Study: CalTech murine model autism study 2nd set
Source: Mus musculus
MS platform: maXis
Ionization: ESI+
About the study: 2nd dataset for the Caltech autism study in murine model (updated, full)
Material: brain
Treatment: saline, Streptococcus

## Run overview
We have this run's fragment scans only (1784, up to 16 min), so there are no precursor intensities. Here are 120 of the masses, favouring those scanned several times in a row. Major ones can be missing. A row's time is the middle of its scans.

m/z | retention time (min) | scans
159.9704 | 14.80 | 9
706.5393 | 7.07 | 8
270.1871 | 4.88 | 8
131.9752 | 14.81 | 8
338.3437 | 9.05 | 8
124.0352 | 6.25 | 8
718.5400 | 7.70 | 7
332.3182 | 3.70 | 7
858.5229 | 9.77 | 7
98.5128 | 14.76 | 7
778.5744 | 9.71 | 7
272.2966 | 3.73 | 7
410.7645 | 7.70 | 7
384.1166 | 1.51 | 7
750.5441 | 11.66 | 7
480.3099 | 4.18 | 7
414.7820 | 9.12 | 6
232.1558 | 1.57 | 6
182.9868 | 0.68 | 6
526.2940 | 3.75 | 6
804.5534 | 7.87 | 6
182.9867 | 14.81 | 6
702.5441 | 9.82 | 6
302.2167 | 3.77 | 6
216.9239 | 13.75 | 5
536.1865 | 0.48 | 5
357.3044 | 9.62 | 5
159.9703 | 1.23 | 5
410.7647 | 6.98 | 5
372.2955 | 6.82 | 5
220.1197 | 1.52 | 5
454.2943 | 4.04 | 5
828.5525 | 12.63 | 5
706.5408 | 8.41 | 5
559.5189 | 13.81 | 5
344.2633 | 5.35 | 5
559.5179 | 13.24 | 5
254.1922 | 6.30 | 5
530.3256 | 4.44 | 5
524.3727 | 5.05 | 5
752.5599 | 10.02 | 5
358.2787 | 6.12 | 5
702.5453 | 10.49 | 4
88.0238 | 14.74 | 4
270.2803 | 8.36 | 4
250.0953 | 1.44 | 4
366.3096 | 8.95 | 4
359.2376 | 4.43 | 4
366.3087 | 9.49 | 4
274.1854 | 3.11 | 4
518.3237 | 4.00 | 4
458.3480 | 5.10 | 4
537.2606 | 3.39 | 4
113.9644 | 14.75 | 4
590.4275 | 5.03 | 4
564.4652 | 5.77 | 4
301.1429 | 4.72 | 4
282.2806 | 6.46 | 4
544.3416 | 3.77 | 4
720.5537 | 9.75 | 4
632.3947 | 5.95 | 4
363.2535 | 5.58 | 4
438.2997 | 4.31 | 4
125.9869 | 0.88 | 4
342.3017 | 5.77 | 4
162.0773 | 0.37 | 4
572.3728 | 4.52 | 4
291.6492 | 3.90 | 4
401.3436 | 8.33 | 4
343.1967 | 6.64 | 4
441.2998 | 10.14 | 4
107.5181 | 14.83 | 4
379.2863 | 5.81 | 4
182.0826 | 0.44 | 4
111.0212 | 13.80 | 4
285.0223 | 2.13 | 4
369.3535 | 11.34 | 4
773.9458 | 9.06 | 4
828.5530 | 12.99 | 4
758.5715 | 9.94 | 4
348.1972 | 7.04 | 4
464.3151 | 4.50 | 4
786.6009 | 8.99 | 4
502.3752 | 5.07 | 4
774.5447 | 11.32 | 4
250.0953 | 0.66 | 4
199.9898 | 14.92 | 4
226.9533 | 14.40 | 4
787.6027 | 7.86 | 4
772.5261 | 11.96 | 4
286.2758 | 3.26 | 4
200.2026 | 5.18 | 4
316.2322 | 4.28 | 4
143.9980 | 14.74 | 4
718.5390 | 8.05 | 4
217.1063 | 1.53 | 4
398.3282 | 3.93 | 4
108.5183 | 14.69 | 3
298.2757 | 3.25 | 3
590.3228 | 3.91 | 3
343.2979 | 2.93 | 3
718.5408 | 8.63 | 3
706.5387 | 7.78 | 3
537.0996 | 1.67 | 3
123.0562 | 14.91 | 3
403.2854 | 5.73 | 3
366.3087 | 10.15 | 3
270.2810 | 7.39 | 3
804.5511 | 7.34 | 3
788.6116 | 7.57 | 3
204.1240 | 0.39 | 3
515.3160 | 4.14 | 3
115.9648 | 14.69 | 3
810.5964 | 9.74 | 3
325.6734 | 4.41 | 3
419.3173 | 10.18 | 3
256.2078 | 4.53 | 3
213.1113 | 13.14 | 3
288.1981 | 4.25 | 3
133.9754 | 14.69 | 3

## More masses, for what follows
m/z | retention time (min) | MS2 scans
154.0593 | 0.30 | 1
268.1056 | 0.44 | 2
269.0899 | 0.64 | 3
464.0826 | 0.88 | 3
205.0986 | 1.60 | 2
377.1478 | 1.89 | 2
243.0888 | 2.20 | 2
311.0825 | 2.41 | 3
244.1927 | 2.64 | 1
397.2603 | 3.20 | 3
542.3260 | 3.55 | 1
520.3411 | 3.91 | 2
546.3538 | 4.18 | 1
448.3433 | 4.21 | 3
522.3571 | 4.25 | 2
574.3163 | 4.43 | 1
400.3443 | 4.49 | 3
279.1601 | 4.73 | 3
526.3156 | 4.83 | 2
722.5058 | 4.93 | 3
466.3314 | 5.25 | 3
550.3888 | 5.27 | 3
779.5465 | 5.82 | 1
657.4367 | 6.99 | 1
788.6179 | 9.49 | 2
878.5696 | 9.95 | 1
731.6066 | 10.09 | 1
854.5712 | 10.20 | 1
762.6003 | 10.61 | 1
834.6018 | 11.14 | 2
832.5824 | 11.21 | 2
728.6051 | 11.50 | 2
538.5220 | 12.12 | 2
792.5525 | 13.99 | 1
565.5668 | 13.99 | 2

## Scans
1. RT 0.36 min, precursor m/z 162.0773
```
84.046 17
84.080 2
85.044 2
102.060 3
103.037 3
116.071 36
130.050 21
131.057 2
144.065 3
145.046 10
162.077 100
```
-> Glutamic acid gamma methyl ester, C6H11NO4, [M+H]+, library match (level 2). SMILES COC(=O)CCC(N)C(=O)O.
Peak assignments:
- m/z 162.077 C6H12NO4+ precursor
- m/z 130.050 C5H8NO3+ (CH4O lost)
- m/z 116.071 C5H10NO2+ (CH2O2 lost)
- m/z 84.046 C4H6NO+ (C2H6O3 lost)

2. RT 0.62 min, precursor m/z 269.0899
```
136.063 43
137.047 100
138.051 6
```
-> Inosine, O=c1nc[nH]c2c1ncn2C1OC(CO)C(O)C1O; C10H12N4O5, [M+H]+. No standard was run. Likely class: Purine nucleosides.
Possible structures for C10H12N4O5 [M+H]+ (probability):
- Inosine, O=c1nc[nH]c2c1ncn2C1OC(CO)C(O)C1O, p=0.91
- something else, p=0.09
Peak assignments:
- m/z 137.047 C5H5N4O+

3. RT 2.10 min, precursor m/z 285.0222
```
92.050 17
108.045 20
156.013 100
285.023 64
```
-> Neutral formula C10H9ClN4O2S ([M+H]+); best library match Sulfachloropyridazine, SMILES Nc1ccc(S(=O)(=O)Nc2ccc(Cl)nn2)cc1. The isomer Sulfaclozine (Nc1ccc(S(=O)(=O)Nc2cncc(Cl)n2)cc1) fits about as well.
Peak assignments:
- m/z 285.023 C10H10ClN4O2S+ precursor
- m/z 156.013 C6H6NO2S+
- m/z 108.045 C6H6NO+
- m/z 92.050 C6H6N+

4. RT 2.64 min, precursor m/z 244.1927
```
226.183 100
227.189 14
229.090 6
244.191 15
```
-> [M+H]+ of C13H25NO3; a weak lead is N-Undecanoylglycine, CCCCCCCCCCC(=O)NCC(=O)O or something close to it. This scan alone may not settle the call.
Possible structures for C13H25NO3 [M+H]+ (probability):
- N-Undecanoylglycine, CCCCCCCCCCC(=O)NCC(=O)O, p=0.36
- something else, p=0.64
Peak assignments:
- m/z 244.191 C13H26NO3+ precursor
- m/z 226.183 C13H24NO2+ (H2O lost)

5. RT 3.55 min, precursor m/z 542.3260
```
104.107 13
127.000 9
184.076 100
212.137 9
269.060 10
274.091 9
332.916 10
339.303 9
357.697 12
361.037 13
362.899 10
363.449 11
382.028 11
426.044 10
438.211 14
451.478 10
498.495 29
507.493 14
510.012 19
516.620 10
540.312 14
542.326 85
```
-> [M+H]+ of LPC 20:5, C28H48NO7P (rule-based lipid annotation).
Peak assignments:
- m/z 542.326 C28H49NO7P+ precursor
- m/z 339.303 C25H39+
- m/z 184.076 C12H10NO+
- m/z 104.107 C5H14NO+

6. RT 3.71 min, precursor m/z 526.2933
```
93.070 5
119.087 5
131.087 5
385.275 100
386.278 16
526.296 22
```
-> LPE 22:6, C27H44NO7P, [M+H]+; lysophosphatidylethanolamine by its class-specific fragments. The chain is known only by its carbons and double bonds.
Peak assignments:
- m/z 526.296 C27H45NO7P+ precursor
- m/z 385.275 C25H37O3+
- m/z 131.087 C10H11+
- m/z 119.087 C9H11+
- m/z 93.070 C7H9+

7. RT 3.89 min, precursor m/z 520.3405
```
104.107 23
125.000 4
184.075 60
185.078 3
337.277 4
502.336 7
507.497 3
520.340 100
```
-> Level 3: LPC 18:2 | C26H50NO7P | [M+H]+.
Peak assignments:
- m/z 520.340 C26H51NO7P+ precursor
- m/z 502.336 C26H49NO6P+ (H2O lost)
- m/z 337.277 C21H37O3+
- m/z 125.000 C2H6O4P+
- m/z 104.107 C5H14NO+

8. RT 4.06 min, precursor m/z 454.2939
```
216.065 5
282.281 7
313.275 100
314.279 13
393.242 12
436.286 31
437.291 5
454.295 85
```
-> Level 3: LPE 16:0 | C21H44NO7P | [M+H]+. The spectrum gives chain length, not branching or attachment site.
Peak assignments:
- m/z 454.295 C21H45NO7P+ precursor
- m/z 436.286 C21H43NO6P+ (H2O lost)
- m/z 393.242 C19H38O6P+ (C2H7NO lost)
- m/z 313.275 C19H37O3+
- m/z 282.281 C18H36NO+

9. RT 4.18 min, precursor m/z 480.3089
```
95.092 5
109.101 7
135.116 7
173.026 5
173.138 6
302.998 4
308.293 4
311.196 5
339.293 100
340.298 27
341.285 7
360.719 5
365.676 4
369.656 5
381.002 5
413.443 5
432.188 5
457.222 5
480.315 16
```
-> Fragments are those of a lysophosphatidylethanolamine. Mass fits LPE 18:1, C23H46NO7P, as [M+H]+.
Peak assignments:
- m/z 480.315 C23H47NO7P+ precursor
- m/z 339.293 C21H39O3+
- m/z 109.101 C8H13+

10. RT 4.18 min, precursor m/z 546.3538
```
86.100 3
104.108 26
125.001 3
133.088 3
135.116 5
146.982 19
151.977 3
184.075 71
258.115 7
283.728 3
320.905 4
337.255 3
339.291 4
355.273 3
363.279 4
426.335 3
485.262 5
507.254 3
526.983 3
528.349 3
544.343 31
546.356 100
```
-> Tentatively the lipid LPC 20:3 (C28H52NO7P, [M+H]+).
Peak assignments:
- m/z 546.356 C28H53NO7P+ precursor
- m/z 528.349 C28H51NO6P+ (H2O lost)
- m/z 426.335 C21H49NO5P+
- m/z 339.291 C21H39O3+
- m/z 258.115 C15H16NO3+
- m/z 151.977 C2H3NO5P+
- m/z 135.116 C10H15+
- m/z 125.001 C2H6O4P+
- m/z 104.108 C5H14NO+

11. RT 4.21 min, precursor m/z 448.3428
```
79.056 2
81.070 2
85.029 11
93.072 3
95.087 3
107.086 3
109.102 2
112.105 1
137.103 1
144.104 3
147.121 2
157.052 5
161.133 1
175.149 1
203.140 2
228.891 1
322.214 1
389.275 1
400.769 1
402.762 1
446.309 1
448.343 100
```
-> Fragments are those of a acylcarnitine. Mass fits CAR 20:4, C27H45NO4, as [M+H]+.
Peak assignments:
- m/z 448.343 C27H46NO4+ precursor
- m/z 175.149 C13H19+
- m/z 161.133 C12H17+
- m/z 144.104 C7H14NO2+
- m/z 109.102 C8H13+
- m/z 107.086 C8H11+
- m/z 95.087 C7H11+
- m/z 93.072 C7H9+
- m/z 85.029 C4H5O2+
- m/z 81.070 C6H9+
- m/z 79.056 C6H7+

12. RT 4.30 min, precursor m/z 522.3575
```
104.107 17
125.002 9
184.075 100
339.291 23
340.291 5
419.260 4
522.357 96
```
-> Lipid: LPC 18:1 (C26H52NO7P, [M+H]+). The chain is known only by its carbons and double bonds.
Peak assignments:
- m/z 522.357 C26H53NO7P+ precursor
- m/z 339.291 C21H39O3+
- m/z 125.002 C2H6O4P+
- m/z 104.107 C5H14NO+

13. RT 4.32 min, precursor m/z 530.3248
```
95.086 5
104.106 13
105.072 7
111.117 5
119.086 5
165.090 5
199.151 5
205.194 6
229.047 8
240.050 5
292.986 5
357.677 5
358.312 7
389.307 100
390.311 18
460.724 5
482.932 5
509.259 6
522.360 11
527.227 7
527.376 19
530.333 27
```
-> Lipid: LPE 22:4 (C27H48NO7P, [M+H]+).
Peak assignments:
- m/z 530.333 C27H49NO7P+ precursor
- m/z 389.307 C25H41O3+
- m/z 358.312 C24H40NO+
- m/z 229.047 C6H14O7P+
- m/z 199.151 C15H19+
- m/z 119.086 C9H11+
- m/z 111.117 C8H15+
- m/z 105.072 C8H9+
- m/z 95.086 C7H11+

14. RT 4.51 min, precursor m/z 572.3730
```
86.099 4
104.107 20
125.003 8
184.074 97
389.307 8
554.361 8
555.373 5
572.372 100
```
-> Lipid LPC 22:4 (C30H54NO7P, [M+H]+); chains and positions are not fixed.
Peak assignments:
- m/z 572.372 C30H55NO7P+ precursor
- m/z 554.361 C30H53NO6P+ (H2O lost)
- m/z 389.307 C25H41O3+
- m/z 184.074 C5H15NO4P+
- m/z 104.107 C5H14NO+

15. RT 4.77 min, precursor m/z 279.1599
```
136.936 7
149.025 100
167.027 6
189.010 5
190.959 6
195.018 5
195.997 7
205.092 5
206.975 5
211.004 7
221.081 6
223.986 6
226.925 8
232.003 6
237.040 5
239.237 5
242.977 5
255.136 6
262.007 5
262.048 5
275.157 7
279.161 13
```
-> [M+H]+ of C16H22O4; a weak lead is Dibutyl phthalate, CCCCOC(=O)c1ccccc1C(=O)OCCCC or something close to it. Likely class: Benzene and substituted derivatives.
Possible structures for C16H22O4 [M+H]+ (probability):
- Dibutyl phthalate, CCCCOC(=O)c1ccccc1C(=O)OCCCC, p=0.23
- Butyl isobutyl phthalate, CCCCOC(=O)c1ccccc1C(=O)OCC(C)C, p=0.08
- Diisobutyl phthalate, CC(C)COC(=O)c1ccccc1C(=O)OCC(C)C, p=0.03
- something else, p=0.66
Peak assignments:
- m/z 279.161 C16H23O4+ precursor
- m/z 221.081 C12H13O4+ (C4H10 lost)
- m/z 149.025 C8H5O3+

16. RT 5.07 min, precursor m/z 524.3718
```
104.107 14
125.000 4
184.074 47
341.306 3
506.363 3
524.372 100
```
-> lysophosphatidylcholine; LPC 18:0; C26H54NO7P; [M+H]+.
Peak assignments:
- m/z 524.372 C26H55NO7P+ precursor
- m/z 506.363 C26H53NO6P+ (H2O lost)
- m/z 341.306 C21H41O3+
- m/z 184.074 C5H15NO4P+
- m/z 125.000 C2H6O4P+
- m/z 104.107 C5H14NO+

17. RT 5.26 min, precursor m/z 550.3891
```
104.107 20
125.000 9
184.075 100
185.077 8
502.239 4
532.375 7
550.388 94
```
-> [M+H]+ of LPC 20:1, C28H56NO7P (rule-based lipid annotation).
Peak assignments:
- m/z 550.388 C28H57NO7P+ precursor
- m/z 532.375 C28H55NO6P+ (H2O lost)
- m/z 125.000 C2H6O4P+
- m/z 104.107 C5H14NO+

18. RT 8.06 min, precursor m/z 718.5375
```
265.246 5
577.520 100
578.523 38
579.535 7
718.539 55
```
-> Lipid: PE 34:1 (C39H76NO8P, [M+H]+). Sum composition; the individual chains are not resolved.
Peak assignments:
- m/z 718.539 C39H77NO8P+ precursor
- m/z 577.520 C37H69O4+

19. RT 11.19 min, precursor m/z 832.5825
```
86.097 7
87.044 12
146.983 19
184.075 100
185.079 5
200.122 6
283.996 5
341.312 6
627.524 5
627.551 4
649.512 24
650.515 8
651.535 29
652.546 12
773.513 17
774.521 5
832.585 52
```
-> Likely the lipid PC 40:7 (C48H82NO8P, [M+H]+).
Peak assignments:
- m/z 832.585 C48H83NO8P+ precursor
- m/z 773.513 C45H74O8P+ (C3H9N lost)
- m/z 283.996 C10H7NO7P+
- m/z 87.044 C4H7O2+
- m/z 86.097 C5H12N+

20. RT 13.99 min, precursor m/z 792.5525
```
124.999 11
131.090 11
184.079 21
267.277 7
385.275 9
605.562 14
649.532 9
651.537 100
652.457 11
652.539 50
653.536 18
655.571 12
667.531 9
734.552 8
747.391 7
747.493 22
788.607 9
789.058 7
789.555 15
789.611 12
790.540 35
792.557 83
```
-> Lipid: PE 40:6 (C45H78NO8P, [M+H]+).
Peak assignments:
- m/z 792.557 C45H79NO8P+ precursor
- m/z 747.493 C43H72O8P+ (C2H7N lost)
- m/z 734.552 C43H77NO6P+ (C2H2O2 lost)
- m/z 655.571 C43H75O4+

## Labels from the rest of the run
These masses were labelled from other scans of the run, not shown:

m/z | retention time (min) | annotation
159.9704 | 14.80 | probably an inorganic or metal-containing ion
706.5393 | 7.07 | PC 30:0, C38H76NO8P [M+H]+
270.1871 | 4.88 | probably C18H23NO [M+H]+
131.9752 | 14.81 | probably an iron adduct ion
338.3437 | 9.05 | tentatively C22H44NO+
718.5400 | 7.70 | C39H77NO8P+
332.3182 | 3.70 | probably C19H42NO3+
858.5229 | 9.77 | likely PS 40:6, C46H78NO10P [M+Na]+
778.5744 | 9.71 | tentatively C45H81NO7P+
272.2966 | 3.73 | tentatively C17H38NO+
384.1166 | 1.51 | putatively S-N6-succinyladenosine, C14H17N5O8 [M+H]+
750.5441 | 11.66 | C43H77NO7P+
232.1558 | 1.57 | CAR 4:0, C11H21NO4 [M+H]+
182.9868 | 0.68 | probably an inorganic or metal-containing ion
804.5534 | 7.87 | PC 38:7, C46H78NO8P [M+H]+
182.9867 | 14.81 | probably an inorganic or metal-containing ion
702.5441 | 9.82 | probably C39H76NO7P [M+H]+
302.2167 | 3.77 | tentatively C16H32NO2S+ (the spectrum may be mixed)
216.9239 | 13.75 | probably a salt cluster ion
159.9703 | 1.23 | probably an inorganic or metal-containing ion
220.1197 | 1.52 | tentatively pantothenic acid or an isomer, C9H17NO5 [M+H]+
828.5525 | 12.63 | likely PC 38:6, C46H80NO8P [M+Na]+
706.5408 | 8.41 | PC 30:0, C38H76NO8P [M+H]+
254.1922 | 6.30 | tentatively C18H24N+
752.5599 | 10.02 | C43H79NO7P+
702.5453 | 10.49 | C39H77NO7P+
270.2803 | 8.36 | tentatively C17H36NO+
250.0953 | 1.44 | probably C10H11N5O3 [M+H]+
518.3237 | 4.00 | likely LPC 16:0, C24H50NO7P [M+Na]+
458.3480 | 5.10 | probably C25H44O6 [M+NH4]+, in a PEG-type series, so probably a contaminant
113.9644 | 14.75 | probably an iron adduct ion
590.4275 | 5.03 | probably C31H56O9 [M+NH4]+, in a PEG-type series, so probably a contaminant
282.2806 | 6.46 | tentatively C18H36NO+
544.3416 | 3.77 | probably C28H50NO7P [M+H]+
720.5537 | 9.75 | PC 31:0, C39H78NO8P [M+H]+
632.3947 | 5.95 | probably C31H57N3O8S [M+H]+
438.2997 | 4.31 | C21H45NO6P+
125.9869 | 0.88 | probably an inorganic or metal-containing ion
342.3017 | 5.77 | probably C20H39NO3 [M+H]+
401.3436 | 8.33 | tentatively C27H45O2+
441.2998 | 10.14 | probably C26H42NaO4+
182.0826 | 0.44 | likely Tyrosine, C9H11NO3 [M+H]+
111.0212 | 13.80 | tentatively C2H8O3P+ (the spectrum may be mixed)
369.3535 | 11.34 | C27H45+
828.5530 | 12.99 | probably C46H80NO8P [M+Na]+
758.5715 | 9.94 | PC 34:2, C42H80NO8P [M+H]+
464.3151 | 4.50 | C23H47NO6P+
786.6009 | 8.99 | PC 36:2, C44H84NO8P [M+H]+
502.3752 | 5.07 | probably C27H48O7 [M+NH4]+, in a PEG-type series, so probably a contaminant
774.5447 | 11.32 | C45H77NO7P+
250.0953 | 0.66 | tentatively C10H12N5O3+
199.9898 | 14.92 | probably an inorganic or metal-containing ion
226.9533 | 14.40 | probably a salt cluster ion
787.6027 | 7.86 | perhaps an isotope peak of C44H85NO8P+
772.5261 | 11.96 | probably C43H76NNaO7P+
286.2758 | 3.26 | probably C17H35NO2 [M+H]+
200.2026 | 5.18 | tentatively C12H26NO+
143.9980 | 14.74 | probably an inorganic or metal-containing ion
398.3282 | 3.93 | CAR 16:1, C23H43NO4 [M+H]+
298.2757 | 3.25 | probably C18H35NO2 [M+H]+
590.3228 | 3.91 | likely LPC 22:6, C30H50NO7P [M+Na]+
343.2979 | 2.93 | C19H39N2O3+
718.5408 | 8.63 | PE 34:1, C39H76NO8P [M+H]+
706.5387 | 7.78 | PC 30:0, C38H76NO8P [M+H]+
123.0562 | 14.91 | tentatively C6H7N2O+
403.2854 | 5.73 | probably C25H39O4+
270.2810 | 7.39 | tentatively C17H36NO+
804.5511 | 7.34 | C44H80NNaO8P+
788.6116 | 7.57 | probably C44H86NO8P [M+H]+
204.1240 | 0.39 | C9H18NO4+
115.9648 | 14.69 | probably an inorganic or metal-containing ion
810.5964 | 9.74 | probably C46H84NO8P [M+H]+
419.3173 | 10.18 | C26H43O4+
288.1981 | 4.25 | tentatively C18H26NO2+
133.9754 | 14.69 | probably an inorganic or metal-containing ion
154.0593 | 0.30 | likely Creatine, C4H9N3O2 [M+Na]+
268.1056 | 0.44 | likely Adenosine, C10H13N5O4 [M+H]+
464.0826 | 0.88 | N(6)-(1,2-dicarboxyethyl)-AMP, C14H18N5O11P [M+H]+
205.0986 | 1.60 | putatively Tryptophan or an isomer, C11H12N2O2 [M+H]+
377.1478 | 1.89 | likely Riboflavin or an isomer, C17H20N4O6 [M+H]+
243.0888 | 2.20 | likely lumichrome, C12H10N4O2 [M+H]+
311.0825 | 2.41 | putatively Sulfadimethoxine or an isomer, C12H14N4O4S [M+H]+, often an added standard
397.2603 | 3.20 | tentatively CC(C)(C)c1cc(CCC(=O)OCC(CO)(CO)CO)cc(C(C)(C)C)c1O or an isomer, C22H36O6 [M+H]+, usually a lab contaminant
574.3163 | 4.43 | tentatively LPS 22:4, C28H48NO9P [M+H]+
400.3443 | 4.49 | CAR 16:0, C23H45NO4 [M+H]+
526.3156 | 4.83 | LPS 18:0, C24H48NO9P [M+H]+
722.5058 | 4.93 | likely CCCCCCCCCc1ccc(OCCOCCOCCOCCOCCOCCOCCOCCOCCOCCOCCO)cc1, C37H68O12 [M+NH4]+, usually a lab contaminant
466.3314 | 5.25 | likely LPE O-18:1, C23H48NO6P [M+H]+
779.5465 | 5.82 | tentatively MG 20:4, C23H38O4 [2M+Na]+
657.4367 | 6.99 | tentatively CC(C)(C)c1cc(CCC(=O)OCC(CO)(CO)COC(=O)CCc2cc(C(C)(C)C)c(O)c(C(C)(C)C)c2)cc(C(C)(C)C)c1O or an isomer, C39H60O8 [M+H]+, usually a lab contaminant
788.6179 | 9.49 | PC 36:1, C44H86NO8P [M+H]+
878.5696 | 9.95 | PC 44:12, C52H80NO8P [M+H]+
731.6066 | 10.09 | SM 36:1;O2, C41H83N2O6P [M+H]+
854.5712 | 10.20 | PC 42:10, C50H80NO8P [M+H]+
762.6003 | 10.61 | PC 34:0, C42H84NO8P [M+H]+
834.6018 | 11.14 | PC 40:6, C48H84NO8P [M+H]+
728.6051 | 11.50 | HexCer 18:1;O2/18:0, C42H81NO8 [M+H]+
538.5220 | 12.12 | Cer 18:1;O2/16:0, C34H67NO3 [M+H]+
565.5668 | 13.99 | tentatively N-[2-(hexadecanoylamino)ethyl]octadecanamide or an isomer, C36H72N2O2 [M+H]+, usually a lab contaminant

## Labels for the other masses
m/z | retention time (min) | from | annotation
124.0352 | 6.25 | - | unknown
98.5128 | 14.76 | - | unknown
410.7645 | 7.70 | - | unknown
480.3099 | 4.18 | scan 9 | LPE 18:1, C23H46NO7P [M+H]+
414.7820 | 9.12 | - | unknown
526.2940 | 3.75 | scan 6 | LPE 22:6, C27H44NO7P [M+H]+
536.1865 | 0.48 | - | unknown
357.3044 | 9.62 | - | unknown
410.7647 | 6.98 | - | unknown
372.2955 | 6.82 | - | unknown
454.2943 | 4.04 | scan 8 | LPE 16:0, C21H44NO7P [M+H]+
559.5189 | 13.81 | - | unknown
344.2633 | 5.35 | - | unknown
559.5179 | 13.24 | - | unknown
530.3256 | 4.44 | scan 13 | LPE 22:4, C27H48NO7P [M+H]+
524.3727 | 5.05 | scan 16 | LPC 18:0, C26H54NO7P [M+H]+
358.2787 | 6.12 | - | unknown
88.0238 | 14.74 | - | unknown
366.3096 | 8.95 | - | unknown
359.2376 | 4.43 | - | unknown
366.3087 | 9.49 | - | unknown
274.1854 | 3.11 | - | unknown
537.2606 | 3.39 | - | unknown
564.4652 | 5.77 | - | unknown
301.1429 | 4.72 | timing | probably [M+Na]+ of the molecule that gives 279.1601 (tentatively Dibutyl phthalate or an isomer), usually a lab contaminant
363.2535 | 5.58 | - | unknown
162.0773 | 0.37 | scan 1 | putatively Glutamic acid gamma methyl ester, C6H11NO4 [M+H]+
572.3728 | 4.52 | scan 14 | LPC 22:4, C30H54NO7P [M+H]+
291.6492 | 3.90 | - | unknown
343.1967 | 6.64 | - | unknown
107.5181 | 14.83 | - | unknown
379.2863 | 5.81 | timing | probably [M+H]+ of the molecule that gives 779.5465 (tentatively MG 20:4)
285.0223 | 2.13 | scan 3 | putatively Sulfachloropyridazine or an isomer, C10H9ClN4O2S [M+H]+, often an added standard
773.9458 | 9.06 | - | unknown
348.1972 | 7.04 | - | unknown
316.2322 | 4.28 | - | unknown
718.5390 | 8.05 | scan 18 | PE 34:1, C39H76NO8P [M+H]+
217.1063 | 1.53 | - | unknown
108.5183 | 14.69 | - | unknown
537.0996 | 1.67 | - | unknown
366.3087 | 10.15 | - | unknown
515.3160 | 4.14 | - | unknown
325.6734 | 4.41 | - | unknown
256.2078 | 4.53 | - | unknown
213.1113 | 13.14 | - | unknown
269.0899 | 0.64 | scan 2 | Inosine, C10H12N4O5 [M+H]+
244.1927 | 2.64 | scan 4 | tentatively N-Undecanoylglycine or an isomer, C13H25NO3 [M+H]+
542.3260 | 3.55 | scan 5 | LPC 20:5, C28H48NO7P [M+H]+
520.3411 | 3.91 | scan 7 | LPC 18:2, C26H50NO7P [M+H]+
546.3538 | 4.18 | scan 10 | tentatively LPC 20:3, C28H52NO7P [M+H]+
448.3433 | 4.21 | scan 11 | CAR 20:4, C27H45NO4 [M+H]+
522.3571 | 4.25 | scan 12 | LPC 18:1, C26H52NO7P [M+H]+
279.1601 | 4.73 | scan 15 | tentatively Dibutyl phthalate or an isomer, C16H22O4 [M+H]+, usually a lab contaminant
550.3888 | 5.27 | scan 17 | LPC 20:1, C28H56NO7P [M+H]+
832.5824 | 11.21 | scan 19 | likely PC 40:7, C48H82NO8P [M+H]+
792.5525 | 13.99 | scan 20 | PE 40:6, C45H78NO8P [M+H]+

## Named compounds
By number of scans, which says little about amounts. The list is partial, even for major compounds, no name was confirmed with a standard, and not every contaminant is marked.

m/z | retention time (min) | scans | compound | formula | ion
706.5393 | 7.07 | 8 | PC 30:0 | C38H76NO8P | [M+H]+
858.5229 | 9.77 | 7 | likely PS 40:6 | C46H78NO10P | [M+Na]+
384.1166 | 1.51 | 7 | putatively S-N6-succinyladenosine | C14H17N5O8 | [M+H]+
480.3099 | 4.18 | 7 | LPE 18:1 | C23H46NO7P | [M+H]+
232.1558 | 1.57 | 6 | CAR 4:0 | C11H21NO4 | [M+H]+
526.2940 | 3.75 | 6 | LPE 22:6 | C27H44NO7P | [M+H]+
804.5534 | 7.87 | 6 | PC 38:7 | C46H78NO8P | [M+H]+
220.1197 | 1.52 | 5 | tentatively pantothenic acid or an isomer | C9H17NO5 | [M+H]+
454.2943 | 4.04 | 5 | LPE 16:0 | C21H44NO7P | [M+H]+
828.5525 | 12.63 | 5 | likely PC 38:6 | C46H80NO8P | [M+Na]+
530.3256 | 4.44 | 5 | LPE 22:4 | C27H48NO7P | [M+H]+
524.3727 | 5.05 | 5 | LPC 18:0 | C26H54NO7P | [M+H]+
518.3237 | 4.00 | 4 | likely LPC 16:0 | C24H50NO7P | [M+Na]+
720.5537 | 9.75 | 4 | PC 31:0 | C39H78NO8P | [M+H]+
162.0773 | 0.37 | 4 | putatively Glutamic acid gamma methyl ester | C6H11NO4 | [M+H]+
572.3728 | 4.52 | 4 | LPC 22:4 | C30H54NO7P | [M+H]+
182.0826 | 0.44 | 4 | likely Tyrosine | C9H11NO3 | [M+H]+
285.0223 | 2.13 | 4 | putatively Sulfachloropyridazine or an isomer, often an added standard | C10H9ClN4O2S | [M+H]+
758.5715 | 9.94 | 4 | PC 34:2 | C42H80NO8P | [M+H]+
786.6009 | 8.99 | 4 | PC 36:2 | C44H84NO8P | [M+H]+
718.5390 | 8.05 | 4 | PE 34:1 | C39H76NO8P | [M+H]+
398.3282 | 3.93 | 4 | CAR 16:1 | C23H43NO4 | [M+H]+
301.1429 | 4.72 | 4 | tentatively Dibutyl phthalate or an isomer, usually a lab contaminant | C16H22O4 | probably [M+Na]+
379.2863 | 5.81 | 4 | tentatively MG 20:4 | C23H38O4 | probably [M+H]+
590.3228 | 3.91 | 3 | likely LPC 22:6 | C30H50NO7P | [M+Na]+
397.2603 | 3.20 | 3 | tentatively CC(C)(C)c1cc(CCC(=O)OCC(CO)(CO)CO)cc(C(C)(C)C)c1O or an isomer, usually a lab contaminant | C22H36O6 | [M+H]+
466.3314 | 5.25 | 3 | likely LPE O-18:1 | C23H48NO6P | [M+H]+
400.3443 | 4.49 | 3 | CAR 16:0 | C23H45NO4 | [M+H]+
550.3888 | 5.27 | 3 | LPC 20:1 | C28H56NO7P | [M+H]+
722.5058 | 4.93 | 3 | likely CCCCCCCCCc1ccc(OCCOCCOCCOCCOCCOCCOCCOCCOCCOCCOCCO)cc1, usually a lab contaminant | C37H68O12 | [M+NH4]+
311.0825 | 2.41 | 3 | putatively Sulfadimethoxine or an isomer, often an added standard | C12H14N4O4S | [M+H]+
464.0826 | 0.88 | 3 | N(6)-(1,2-dicarboxyethyl)-AMP | C14H18N5O11P | [M+H]+
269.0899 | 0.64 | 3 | Inosine | C10H12N4O5 | [M+H]+
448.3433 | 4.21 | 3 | CAR 20:4 | C27H45NO4 | [M+H]+
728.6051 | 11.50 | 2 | HexCer 18:1;O2/18:0 | C42H81NO8 | [M+H]+
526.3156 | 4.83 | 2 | LPS 18:0 | C24H48NO9P | [M+H]+
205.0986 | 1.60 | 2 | putatively Tryptophan or an isomer | C11H12N2O2 | [M+H]+
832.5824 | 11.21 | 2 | likely PC 40:7 | C48H82NO8P | [M+H]+
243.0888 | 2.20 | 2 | likely lumichrome | C12H10N4O2 | [M+H]+
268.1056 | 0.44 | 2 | likely Adenosine | C10H13N5O4 | [M+H]+
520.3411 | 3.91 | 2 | LPC 18:2 | C26H50NO7P | [M+H]+
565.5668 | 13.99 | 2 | tentatively N-[2-(hexadecanoylamino)ethyl]octadecanamide or an isomer, usually a lab contaminant | C36H72N2O2 | [M+H]+
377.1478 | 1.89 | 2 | likely Riboflavin or an isomer | C17H20N4O6 | [M+H]+
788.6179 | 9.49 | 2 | PC 36:1 | C44H86NO8P | [M+H]+
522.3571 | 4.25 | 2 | LPC 18:1 | C26H52NO7P | [M+H]+
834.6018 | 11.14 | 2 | PC 40:6 | C48H84NO8P | [M+H]+
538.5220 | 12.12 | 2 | Cer 18:1;O2/16:0 | C34H67NO3 | [M+H]+
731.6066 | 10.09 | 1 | SM 36:1;O2 | C41H83N2O6P | [M+H]+
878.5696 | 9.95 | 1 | PC 44:12 | C52H80NO8P | [M+H]+
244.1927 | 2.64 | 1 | tentatively N-Undecanoylglycine or an isomer | C13H25NO3 | [M+H]+
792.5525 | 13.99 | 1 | PE 40:6 | C45H78NO8P | [M+H]+
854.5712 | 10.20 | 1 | PC 42:10 | C50H80NO8P | [M+H]+
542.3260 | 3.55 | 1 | LPC 20:5 | C28H48NO7P | [M+H]+
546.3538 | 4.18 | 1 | tentatively LPC 20:3 | C28H52NO7P | [M+H]+
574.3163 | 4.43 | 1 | tentatively LPS 22:4 | C28H48NO9P | [M+H]+
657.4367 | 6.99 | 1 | tentatively CC(C)(C)c1cc(CCC(=O)OCC(CO)(CO)COC(=O)CCc2cc(C(C)(C)C)c(O)c(C(C)(C)C)c2)cc(C(C)(C)C)c1O or an isomer, usually a lab contaminant | C39H60O8 | [M+H]+
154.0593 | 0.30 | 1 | likely Creatine | C4H9N3O2 | [M+Na]+
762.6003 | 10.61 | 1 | PC 34:0 | C42H84NO8P | [M+H]+